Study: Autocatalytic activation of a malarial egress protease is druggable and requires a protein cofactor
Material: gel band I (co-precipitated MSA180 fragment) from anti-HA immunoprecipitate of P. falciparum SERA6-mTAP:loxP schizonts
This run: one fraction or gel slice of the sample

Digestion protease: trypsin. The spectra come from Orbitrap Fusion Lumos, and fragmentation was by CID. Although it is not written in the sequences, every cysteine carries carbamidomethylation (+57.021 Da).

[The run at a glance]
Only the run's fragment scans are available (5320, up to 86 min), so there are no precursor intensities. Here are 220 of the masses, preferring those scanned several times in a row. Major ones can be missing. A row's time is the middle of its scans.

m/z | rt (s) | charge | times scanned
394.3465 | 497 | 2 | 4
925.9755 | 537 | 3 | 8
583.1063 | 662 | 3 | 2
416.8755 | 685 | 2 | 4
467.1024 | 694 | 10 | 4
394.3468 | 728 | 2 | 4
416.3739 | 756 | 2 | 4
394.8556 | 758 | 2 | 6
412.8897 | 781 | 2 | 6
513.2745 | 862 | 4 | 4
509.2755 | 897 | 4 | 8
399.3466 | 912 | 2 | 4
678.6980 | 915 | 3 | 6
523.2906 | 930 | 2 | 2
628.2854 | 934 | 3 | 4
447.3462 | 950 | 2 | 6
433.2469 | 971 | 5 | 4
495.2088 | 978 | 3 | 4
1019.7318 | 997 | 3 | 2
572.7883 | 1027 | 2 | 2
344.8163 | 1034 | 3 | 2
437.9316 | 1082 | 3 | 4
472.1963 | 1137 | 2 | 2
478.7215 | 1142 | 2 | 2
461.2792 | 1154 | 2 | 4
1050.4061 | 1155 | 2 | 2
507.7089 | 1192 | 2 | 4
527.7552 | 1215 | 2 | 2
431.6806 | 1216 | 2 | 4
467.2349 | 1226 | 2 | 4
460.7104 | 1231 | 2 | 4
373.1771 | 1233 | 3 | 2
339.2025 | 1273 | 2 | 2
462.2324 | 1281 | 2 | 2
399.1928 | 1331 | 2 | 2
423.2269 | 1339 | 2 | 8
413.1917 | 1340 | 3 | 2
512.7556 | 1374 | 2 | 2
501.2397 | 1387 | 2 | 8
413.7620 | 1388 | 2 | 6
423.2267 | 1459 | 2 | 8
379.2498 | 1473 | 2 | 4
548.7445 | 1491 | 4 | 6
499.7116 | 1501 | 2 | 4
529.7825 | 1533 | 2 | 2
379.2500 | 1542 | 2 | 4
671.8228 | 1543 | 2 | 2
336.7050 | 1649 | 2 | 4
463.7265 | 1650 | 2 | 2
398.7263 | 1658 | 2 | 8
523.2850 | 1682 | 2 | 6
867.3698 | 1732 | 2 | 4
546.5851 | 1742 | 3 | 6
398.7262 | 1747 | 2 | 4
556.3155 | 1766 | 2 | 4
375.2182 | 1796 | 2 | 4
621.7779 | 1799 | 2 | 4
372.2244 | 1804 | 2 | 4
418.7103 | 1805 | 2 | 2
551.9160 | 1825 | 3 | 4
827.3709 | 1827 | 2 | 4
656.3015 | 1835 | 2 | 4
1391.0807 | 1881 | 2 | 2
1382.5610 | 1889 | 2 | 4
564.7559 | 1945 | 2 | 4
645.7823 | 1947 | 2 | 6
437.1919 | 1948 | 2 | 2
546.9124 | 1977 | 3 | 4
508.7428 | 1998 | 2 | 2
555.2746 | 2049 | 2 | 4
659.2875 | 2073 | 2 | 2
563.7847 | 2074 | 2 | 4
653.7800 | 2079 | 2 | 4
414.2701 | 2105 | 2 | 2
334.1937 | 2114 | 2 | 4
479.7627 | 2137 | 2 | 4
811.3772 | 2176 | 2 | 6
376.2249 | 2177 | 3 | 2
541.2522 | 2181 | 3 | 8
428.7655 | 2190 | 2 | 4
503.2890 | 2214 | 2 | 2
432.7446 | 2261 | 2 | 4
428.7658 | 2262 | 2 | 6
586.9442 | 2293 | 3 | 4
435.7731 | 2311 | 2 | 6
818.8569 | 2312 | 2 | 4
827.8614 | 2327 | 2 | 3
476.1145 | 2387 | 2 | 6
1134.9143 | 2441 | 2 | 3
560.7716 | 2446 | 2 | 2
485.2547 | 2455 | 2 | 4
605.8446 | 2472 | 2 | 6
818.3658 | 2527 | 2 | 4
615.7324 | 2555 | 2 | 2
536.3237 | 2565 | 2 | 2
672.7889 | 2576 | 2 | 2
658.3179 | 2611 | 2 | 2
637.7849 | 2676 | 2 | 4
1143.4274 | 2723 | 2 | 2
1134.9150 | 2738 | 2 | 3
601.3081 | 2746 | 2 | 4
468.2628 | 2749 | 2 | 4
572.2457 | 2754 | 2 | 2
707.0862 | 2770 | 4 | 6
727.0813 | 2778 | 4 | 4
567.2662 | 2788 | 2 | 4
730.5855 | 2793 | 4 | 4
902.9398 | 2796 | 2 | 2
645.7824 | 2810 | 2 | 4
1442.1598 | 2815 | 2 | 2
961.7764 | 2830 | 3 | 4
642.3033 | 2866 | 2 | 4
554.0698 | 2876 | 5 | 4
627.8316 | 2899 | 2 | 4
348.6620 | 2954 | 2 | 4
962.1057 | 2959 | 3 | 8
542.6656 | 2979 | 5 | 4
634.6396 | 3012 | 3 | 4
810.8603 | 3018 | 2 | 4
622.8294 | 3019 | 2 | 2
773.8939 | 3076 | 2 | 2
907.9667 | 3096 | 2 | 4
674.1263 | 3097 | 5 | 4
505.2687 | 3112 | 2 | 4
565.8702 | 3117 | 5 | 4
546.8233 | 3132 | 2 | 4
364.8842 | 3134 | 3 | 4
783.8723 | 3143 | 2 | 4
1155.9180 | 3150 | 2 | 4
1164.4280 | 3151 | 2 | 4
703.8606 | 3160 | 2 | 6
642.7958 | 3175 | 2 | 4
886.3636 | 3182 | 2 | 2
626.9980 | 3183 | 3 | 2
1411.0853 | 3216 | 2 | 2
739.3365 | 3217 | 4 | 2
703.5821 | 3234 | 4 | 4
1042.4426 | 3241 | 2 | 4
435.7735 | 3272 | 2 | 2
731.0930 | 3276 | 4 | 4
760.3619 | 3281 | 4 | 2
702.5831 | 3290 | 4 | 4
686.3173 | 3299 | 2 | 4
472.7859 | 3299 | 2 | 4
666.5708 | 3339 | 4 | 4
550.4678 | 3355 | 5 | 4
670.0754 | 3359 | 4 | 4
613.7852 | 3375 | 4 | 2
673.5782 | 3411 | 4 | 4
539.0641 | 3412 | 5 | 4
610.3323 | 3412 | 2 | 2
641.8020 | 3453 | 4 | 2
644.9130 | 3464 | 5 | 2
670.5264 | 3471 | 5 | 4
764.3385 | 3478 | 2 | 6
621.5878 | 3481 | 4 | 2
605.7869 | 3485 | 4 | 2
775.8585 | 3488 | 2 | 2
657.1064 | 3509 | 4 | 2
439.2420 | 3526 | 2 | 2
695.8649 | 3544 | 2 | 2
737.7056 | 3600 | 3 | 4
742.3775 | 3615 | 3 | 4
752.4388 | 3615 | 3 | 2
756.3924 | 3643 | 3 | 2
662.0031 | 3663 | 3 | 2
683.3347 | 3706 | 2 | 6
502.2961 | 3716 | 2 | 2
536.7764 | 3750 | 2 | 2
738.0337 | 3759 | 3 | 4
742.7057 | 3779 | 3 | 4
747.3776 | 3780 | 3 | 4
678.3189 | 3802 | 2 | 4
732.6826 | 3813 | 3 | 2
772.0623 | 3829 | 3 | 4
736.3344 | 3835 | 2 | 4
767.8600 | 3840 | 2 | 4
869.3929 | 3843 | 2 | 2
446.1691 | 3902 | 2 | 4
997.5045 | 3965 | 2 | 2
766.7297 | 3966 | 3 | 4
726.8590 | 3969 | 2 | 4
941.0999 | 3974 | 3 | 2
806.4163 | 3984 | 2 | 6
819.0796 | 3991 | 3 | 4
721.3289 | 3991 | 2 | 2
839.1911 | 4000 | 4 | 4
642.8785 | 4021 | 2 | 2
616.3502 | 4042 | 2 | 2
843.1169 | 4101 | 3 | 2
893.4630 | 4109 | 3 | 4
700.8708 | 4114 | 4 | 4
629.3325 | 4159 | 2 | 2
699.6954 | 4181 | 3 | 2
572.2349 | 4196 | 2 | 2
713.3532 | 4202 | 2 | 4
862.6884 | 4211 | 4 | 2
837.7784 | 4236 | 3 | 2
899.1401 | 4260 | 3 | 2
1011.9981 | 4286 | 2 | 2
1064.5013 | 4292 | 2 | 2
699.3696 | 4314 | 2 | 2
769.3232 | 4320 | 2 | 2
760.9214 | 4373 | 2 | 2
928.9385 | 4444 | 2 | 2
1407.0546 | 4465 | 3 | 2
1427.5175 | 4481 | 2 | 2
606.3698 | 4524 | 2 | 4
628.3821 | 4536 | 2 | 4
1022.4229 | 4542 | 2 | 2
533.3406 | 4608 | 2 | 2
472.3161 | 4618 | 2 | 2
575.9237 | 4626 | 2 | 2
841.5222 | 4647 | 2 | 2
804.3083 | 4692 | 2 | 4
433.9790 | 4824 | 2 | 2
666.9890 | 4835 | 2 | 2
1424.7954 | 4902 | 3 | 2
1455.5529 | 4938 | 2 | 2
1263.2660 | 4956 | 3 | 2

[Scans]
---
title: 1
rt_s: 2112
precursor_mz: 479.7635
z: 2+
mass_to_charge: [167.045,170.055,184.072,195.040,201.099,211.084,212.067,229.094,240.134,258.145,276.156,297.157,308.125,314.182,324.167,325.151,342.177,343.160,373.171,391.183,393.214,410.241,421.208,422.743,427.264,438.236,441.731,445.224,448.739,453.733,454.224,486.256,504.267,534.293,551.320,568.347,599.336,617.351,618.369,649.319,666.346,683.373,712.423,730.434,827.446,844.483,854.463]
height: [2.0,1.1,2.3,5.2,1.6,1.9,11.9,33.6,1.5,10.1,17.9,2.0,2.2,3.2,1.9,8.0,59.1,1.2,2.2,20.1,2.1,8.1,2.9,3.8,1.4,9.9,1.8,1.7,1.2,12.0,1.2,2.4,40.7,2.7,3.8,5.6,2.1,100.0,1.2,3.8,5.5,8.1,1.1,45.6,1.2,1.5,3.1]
Putative peptide: NNIILDEK [99%]
From: Merozoite surface protein MSA180 (PF3D7_1014100, Q8IJQ4)
Identified fragments: y(2) at 276.16 | y(3) at 391.18 | y(4) at 504.27 | y(5) at 617.35 | y(6) at 730.43 | y(7) at 844.48 | y(7)(2+) at 422.74 | b(2) at 229.09 | b(3) at 342.18 | b(5) at 568.35 | b(6) at 683.37 | y(2)-18 at 258.15 | y(3)-18 at 373.17 | y(4)-18 at 486.26 | y(5)-18 at 599.34 | y(6)-18 at 712.42 | y(7)-17 at 827.45 | b(2)-18 at 211.08 | b(2)-17 at 212.07 | b(3)-18 at 324.17 | b(3)-17 at 325.15 | b(4)-17 at 438.24 | b(5)-17 at 551.32 | b(6)-17 at 666.35 | a(2) at 201.10 | a(3) at 314.18

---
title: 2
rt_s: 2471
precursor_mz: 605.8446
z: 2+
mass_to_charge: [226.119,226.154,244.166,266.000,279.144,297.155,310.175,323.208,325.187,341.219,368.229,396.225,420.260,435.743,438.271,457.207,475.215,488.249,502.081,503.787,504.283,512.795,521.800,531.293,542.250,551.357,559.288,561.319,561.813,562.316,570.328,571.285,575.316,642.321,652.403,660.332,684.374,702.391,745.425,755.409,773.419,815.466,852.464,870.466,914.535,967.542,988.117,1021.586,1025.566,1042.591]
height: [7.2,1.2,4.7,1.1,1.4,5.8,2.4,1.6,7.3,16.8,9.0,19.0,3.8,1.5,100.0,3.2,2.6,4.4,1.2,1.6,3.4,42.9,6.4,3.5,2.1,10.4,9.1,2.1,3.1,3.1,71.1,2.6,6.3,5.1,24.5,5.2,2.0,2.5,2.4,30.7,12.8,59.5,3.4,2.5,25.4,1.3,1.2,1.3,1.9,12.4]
Putative peptide: APQVYTIPPPK [99%]
Identified fragments: y(2) at 244.17 | y(3) at 341.22 | y(4) at 438.27 | y(5) at 551.36 | y(6) at 652.40 | y(7) at 815.47 | y(8) at 914.54 | y(9) at 1042.59 | y(9)(2+) at 521.80 | y(10)(2+) at 570.33 | b(3) at 297.16 | b(4) at 396.23 | b(5) at 559.29 | b(6) at 660.33 | b(7) at 773.42 | b(8) at 870.47 | y(2)-18 at 226.15 | y(3)-18 at 323.21 | y(4)-18 at 420.26 | y(9)-17 at 1025.57 | y(9)-18(2+) at 512.80 | y(10)-18(2+) at 561.32 | y(10)-17(2+) at 561.81 | b(3)-18 at 279.14 | b(6)-18 at 642.32 | b(7)-18 at 755.41 | b(8)-18 at 852.46 | a(4) at 368.23 | a(5) at 531.29 | a(7) at 745.43 | internal-PQ at 226.12 | internal-PQV at 325.19 | internal-PQVY at 488.25 | y(10)-17(2+) iso1 at 562.32

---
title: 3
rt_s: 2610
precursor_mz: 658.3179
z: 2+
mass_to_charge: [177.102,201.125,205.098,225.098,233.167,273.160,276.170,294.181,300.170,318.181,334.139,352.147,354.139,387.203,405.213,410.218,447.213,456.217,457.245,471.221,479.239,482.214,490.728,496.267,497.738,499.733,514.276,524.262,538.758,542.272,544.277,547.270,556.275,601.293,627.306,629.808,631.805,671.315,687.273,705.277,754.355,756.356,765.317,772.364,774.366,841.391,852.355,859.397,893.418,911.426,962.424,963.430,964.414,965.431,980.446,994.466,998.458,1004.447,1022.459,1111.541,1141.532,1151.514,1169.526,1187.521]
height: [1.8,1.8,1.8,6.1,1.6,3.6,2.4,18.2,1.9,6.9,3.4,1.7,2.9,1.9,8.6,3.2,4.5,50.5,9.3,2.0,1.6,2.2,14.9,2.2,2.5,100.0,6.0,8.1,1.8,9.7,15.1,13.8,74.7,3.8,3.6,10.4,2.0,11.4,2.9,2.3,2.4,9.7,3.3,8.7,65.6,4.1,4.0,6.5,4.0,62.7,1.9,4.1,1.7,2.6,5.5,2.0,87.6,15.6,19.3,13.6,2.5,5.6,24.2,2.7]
Putative peptide: GFISHETSYFK [99%]
From: Serine-repeat antigen protein 6 (SERA6, Q9TY96)
Identified fragments: y(2) at 294.18 | y(3) at 457.25 | y(4) at 544.28 | y(6) at 774.37 | y(7) at 911.43 | y(7)(2+) at 456.22 | y(8) at 998.46 | y(8)(2+) at 499.73 | y(9) at 1111.54 | y(9)(2+) at 556.28 | y(10)(2+) at 629.81 | b(2) at 205.10 | b(3) at 318.18 | b(4) at 405.21 | b(5) at 542.27 | b(6) at 671.32 | b(7) at 772.36 | b(8) at 859.40 | b(9) at 1022.46 | b(10) at 1169.53 | y(2)-18 at 276.17 | y(6)-18 at 756.36 | y(7)-18 at 893.42 | y(7)-18(2+) at 447.21 | y(8)-18 at 980.45 | y(8)-18(2+) at 490.73 | y(9)-18(2+) at 547.27 | b(3)-18 at 300.17 | b(4)-18 at 387.20 | b(5)-18 at 524.26 | b(7)-18 at 754.36 | b(8)-18 at 841.39 | b(9)-18 at 1004.45 | b(10)-18 at 1151.51 | a(2) at 177.10 | a(5) at 514.28 | a(9) at 994.47 | a(10) at 1141.53 | internal-IS at 201.13 | internal-SH at 225.10 | internal-TSY-18 at 334.14 | internal-TSY at 352.15 | internal-SHE at 354.14

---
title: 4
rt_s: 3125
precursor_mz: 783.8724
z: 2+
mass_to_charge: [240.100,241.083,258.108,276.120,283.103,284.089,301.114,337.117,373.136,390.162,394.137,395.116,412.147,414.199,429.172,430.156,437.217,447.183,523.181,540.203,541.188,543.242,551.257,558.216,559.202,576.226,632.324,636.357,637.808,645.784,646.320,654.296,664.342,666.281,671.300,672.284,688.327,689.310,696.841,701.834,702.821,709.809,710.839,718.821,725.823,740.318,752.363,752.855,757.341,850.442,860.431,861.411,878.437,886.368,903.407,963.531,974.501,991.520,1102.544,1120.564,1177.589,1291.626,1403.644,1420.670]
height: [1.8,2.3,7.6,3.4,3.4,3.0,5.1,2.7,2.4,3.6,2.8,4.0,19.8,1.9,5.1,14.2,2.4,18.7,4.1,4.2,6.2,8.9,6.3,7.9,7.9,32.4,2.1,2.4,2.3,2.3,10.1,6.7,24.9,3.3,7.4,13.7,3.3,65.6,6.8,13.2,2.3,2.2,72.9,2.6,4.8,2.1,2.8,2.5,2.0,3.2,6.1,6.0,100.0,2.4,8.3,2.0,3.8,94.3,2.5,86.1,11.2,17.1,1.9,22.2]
Putative peptide: LGEHNIDVLEGNEQ [99%]
From: Trypsin (P00761, Sus scrofa), a common contaminant
Identified fragments: y(2) at 276.12 | y(3) at 390.16 | y(4) at 447.18 | y(5) at 576.23 | y(6) at 689.31 | y(8) at 903.41 | b(4) at 437.22 | b(5) at 551.26 | b(6) at 664.34 | b(8) at 878.44 | b(9) at 991.52 | b(10) at 1120.56 | b(11) at 1177.59 | b(12) at 1291.63 | b(12)(2+) at 646.32 | b(13) at 1420.67 | b(13)(2+) at 710.84 | y(2)-18 at 258.11 | y(3)-17 at 373.14 | y(4)-18 at 429.17 | y(4)-17 at 430.16 | y(5)-18 at 558.22 | y(5)-17 at 559.20 | y(6)-18 at 671.30 | y(6)-17 at 672.28 | y(13)-17(2+) at 718.82 | b(8)-18 at 860.43 | b(8)-17 at 861.41 | b(9)-17 at 974.50 | b(10)-18 at 1102.54 | b(12)-17(2+) at 637.81 | b(13)-17 at 1403.64 | b(13)-18(2+) at 701.83 | a(8) at 850.44 | a(9) at 963.53 | internal-EGN-18 at 283.10 | internal-EGN at 301.11 | internal-LEGN at 414.20

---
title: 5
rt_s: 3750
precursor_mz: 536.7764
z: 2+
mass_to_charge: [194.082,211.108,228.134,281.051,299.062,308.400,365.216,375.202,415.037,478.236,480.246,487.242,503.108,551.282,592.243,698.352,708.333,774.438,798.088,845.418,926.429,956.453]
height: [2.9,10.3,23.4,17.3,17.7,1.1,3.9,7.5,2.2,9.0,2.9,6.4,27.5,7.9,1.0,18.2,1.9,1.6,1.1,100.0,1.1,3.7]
Putative peptide: VQFFADFAK [99%]
From: Skeleton-binding protein 1 (PF3D7_0501300, Q8I487)
Identified fragments: y(3) at 365.22 | y(4) at 480.25 | y(5) at 551.28 | y(6) at 698.35 | y(7) at 845.42 | y(8)(2+) at 487.24 | b(2) at 228.13 | b(3) at 375.20 | b(6) at 708.33 | y(8)-17 at 956.45 | y(8)-18(2+) at 478.24 | b(2)-17 at 211.11

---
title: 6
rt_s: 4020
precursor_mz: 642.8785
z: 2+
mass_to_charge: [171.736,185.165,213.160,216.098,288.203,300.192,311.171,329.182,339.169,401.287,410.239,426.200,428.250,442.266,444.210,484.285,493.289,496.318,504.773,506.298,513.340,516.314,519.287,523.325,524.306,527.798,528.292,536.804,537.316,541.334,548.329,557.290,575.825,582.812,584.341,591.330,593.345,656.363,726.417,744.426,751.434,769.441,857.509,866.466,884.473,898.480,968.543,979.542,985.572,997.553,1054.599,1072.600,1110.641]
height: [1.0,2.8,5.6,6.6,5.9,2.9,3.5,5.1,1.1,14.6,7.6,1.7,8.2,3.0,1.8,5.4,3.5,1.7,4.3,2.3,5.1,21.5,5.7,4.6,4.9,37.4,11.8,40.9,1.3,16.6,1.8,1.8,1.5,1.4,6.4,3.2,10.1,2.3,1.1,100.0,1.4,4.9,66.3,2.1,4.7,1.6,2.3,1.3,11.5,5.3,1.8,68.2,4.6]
Putative peptide: VLSQIDLDIIR [99%]
From: GTPase-activating protein, putative (PF3D7_1114200, Q8IIL9)
Identified fragments: y(2) at 288.20 | y(3) at 401.29 | y(4) at 516.31 | y(6) at 744.43 | y(7) at 857.51 | y(8) at 985.57 | y(8)(2+) at 493.29 | y(9) at 1072.60 | y(9)(2+) at 536.80 | y(10)(2+) at 593.35 | b(2) at 213.16 | b(3) at 300.19 | b(4) at 428.25 | b(5) at 541.33 | b(6) at 656.36 | b(7) at 769.44 | b(8) at 884.47 | b(9) at 997.55 | b(10) at 1110.64 | y(6)-18 at 726.42 | y(8)-17 at 968.54 | y(8)-18(2+) at 484.29 | y(9)-18 at 1054.60 | y(9)-18(2+) at 527.80 | y(9)-17(2+) at 528.29 | y(10)-18(2+) at 584.34 | b(4)-18 at 410.24 | b(5)-18 at 523.33 | b(5)-17 at 524.31 | b(7)-18 at 751.43 | b(8)-18 at 866.47 | b(9)-18 at 979.54 | a(2) at 185.17 | a(5) at 513.34 | internal-SQ at 216.10 | internal-LSQ-18 at 311.17 | internal-LSQ at 329.18 | internal-LSQI at 442.27 | internal-SQID at 444.21

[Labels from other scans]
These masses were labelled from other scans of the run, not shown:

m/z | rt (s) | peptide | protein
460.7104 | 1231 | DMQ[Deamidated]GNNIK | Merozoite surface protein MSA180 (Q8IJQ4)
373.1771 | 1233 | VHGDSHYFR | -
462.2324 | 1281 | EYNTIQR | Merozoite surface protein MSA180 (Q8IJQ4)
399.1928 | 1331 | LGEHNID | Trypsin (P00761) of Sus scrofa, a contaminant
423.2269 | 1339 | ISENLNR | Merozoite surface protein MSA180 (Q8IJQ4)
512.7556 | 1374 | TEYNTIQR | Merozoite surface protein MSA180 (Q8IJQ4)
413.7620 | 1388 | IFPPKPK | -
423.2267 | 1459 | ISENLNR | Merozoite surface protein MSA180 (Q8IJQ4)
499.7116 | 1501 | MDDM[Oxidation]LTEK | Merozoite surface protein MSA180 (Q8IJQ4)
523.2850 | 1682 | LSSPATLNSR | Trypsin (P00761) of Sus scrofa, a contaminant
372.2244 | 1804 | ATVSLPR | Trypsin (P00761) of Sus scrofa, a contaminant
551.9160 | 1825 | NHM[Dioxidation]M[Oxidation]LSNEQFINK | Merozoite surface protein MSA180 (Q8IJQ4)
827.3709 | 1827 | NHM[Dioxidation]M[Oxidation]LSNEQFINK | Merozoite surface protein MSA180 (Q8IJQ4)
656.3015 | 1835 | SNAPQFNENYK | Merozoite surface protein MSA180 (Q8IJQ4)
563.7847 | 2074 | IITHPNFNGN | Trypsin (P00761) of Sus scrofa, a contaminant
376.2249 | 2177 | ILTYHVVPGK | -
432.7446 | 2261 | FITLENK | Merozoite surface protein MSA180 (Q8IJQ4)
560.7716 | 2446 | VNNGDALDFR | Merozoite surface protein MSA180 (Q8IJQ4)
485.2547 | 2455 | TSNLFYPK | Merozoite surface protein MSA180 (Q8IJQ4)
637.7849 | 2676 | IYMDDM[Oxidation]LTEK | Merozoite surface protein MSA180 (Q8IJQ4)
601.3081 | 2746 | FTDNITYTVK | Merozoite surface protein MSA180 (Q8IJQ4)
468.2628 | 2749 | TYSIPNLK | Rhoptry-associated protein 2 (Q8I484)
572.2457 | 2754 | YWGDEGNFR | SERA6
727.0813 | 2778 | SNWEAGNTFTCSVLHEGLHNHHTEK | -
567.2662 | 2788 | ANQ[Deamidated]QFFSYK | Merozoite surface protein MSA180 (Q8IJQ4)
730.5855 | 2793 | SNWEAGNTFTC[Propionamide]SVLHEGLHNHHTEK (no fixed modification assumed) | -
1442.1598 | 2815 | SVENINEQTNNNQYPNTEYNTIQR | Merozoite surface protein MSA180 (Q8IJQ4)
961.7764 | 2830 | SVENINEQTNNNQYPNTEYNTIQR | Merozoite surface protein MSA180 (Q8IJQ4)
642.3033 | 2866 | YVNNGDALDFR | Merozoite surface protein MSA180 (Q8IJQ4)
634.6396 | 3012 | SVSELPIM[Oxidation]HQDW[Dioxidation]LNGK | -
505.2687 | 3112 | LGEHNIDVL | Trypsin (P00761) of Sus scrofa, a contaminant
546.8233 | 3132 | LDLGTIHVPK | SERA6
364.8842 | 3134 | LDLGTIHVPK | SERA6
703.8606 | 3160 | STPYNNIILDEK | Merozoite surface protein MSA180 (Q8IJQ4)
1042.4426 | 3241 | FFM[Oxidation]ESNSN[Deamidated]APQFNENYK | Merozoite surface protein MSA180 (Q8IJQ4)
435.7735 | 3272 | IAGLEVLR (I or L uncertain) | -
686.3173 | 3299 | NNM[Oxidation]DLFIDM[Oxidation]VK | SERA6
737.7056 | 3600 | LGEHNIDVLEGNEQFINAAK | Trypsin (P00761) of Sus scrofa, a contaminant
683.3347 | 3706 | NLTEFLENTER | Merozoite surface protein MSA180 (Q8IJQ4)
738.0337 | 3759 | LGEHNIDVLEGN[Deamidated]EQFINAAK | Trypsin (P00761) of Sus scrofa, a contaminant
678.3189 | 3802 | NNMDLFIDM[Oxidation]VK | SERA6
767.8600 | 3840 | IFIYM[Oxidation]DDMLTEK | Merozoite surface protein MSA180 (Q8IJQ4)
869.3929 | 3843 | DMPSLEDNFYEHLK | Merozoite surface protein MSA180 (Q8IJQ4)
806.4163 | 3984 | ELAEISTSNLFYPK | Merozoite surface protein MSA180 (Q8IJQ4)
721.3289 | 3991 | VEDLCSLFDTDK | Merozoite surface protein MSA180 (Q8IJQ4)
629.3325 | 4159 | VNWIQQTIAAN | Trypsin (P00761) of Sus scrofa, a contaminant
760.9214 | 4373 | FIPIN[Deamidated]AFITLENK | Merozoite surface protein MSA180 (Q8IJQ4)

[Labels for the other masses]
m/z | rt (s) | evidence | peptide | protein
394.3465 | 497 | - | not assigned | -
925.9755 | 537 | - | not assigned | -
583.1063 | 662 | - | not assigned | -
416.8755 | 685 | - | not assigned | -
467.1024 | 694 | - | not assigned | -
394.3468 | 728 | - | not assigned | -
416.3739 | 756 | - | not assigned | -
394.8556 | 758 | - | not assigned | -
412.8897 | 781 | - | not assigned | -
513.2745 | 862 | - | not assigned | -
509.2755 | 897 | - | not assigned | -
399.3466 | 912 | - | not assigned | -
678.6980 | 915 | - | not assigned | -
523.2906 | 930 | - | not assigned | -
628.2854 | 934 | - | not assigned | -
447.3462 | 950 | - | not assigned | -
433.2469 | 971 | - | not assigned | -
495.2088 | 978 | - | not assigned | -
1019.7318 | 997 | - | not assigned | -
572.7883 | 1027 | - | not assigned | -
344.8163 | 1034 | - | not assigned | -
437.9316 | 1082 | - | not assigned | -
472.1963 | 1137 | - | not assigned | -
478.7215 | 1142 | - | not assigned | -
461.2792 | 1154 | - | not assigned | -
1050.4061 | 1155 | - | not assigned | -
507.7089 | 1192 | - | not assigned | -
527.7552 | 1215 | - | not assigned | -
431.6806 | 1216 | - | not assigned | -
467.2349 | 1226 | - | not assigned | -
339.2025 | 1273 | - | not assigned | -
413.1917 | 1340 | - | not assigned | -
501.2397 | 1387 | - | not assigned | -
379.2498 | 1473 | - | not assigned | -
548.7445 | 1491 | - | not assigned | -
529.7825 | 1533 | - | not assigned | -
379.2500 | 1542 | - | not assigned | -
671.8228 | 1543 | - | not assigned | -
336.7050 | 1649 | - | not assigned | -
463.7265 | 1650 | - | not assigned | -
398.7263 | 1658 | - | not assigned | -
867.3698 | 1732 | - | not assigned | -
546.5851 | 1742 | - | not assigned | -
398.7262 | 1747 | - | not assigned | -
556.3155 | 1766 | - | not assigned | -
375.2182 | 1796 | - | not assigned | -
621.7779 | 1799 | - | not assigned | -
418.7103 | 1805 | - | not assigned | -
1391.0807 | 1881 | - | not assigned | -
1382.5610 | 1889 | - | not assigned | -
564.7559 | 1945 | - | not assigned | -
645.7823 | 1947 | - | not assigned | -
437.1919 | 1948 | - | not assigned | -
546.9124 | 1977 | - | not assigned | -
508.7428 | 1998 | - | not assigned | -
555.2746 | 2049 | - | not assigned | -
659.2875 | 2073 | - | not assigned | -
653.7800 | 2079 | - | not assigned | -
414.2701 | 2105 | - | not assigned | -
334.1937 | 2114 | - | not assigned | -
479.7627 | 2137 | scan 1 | NNIILDEK | Merozoite surface protein MSA180 (Q8IJQ4)
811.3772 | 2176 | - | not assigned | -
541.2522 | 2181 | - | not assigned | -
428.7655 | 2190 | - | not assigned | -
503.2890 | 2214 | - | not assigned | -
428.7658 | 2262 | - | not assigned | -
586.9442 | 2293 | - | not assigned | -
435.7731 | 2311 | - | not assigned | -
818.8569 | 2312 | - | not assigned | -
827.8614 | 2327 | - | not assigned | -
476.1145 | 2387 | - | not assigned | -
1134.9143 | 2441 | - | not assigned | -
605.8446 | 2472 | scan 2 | APQVYTIPPPK | -
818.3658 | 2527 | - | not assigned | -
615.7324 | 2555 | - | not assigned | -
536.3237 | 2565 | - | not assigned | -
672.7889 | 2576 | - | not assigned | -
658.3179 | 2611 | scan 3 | GFISHETSYFK | SERA6
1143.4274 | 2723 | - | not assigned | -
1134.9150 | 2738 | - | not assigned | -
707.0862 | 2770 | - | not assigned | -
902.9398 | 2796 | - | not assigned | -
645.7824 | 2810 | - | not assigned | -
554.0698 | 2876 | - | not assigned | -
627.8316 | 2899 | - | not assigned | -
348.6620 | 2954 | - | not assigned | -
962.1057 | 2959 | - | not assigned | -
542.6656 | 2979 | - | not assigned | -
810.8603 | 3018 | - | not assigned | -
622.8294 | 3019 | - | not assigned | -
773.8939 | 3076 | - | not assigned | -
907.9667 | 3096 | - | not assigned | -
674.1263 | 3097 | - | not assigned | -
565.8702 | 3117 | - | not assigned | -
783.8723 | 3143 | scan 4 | LGEHNIDVLEGNEQ | Trypsin (P00761) of Sus scrofa, a contaminant
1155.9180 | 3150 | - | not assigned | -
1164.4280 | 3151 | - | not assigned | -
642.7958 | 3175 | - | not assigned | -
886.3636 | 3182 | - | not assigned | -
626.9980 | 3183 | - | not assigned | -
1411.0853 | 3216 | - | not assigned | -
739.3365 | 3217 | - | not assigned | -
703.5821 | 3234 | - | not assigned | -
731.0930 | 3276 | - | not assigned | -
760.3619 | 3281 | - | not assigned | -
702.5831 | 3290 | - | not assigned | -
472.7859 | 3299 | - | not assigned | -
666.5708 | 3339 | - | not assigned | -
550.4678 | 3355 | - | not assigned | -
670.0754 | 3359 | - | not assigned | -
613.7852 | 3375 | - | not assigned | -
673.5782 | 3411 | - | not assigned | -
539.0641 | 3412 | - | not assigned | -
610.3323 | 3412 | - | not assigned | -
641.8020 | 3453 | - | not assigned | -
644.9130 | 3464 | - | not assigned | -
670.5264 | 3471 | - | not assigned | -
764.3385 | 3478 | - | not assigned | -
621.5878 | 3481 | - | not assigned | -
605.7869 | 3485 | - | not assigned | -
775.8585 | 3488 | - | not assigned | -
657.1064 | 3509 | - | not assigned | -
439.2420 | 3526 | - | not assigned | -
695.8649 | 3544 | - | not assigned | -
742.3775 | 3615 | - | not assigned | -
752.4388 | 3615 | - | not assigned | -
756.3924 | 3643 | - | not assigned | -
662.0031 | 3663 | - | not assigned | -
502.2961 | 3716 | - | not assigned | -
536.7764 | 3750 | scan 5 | VQFFADFAK | Skeleton-binding protein 1 (Q8I487)
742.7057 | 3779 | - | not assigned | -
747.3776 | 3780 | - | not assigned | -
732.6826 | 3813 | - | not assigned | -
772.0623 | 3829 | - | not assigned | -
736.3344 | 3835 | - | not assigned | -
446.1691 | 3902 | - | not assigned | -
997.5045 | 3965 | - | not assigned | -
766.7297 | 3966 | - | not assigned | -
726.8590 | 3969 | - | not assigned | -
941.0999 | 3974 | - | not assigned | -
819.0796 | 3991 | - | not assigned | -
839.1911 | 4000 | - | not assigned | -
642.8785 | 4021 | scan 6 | VLSQIDLDIIR | GTPase-activating protein, putative (Q8IIL9)
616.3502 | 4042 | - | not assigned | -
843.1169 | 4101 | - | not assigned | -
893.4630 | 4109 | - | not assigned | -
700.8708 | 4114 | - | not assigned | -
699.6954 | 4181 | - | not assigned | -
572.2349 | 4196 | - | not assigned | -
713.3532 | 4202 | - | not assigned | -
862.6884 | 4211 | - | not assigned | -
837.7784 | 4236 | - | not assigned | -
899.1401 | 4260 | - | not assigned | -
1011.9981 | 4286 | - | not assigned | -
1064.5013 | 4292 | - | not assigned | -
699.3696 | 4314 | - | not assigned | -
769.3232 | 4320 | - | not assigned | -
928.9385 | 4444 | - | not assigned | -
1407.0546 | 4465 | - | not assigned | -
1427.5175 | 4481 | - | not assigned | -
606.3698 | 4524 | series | probably an ethoxylated polymer, one of a series with steps of C2H4O | -
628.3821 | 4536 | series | probably an ethoxylated polymer, one of a series with steps of C2H4O | -
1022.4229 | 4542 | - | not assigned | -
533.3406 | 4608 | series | probably an ethoxylated polymer, one of a series with steps of C2H4O | -
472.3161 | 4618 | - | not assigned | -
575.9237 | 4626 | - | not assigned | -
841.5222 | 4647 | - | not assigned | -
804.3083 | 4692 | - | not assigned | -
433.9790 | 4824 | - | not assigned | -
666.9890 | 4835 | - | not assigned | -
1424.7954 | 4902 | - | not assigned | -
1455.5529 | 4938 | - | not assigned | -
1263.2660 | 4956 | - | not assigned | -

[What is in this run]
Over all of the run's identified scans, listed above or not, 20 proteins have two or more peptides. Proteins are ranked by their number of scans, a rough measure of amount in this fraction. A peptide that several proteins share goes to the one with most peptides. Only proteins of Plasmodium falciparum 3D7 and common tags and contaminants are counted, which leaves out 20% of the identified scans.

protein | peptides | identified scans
Merozoite surface protein MSA180 (PF3D7_1014100, Q8IJQ4) | 151 | 457
Trypsin (P00761, Sus scrofa), a common contaminant | 48 | 183
Serine-repeat antigen protein 6 (SERA6, Q9TY96) | 22 | 69
Rhoptry-associated protein 2 (PF3D7_0501600, Q8I484) | 21 | 47
Keratin, type II cytoskeletal 1 (KRT1, P04264, Homo sapiens), a common contaminant | 16 | 31
Keratin, type I cytoskeletal 14 (KRT14, P02533, Homo sapiens), a common contaminant | 14 | 29
GTPase-activating protein, putative (PF3D7_1114200, Q8IIL9) | 12 | 26
Keratin, type I cytoskeletal 10 (KRT10, P13645, Homo sapiens), a common contaminant | 12 | 24
Subtilisin-like protease 1 (SUB1, Q8I0V0) | 8 | 16
Ribosomal protein L1, putative (PF3D7_1368400, Q8ID26) | 6 | 12
Membrane associated histidine-rich protein 1 (PF3D7_1370300, C0H5L9) | 6 | 12
Keratin, type II cytoskeletal 2 epidermal (KRT2, P35908, Homo sapiens), a common contaminant | 6 | 10
Albumin (ALB, P02769, Bos taurus), a common contaminant | 3 | 6
Keratin, type I cytoskeletal 9 (KRT9, P35527, Homo sapiens), a common contaminant | 3 | 4
Polyubiquitin (PF3D7_1211800, Q7KQK2) | 2 | 4
Uncharacterized protein (PF3D7_1348600, A0A5K1K8Z2) | 2 | 4
Skeleton-binding protein 1 (PF3D7_0501300, Q8I487) | 2 | 4
Actin-1 (ACT1, Q8I4X0) | 2 | 3
Rhoptry-associated protein 3 (PF3D7_0501500, Q8I485) | 2 | 3
Parasitophorous vacuolar protein 1 (PF3D7_1129100, Q8II72) | 2 | 2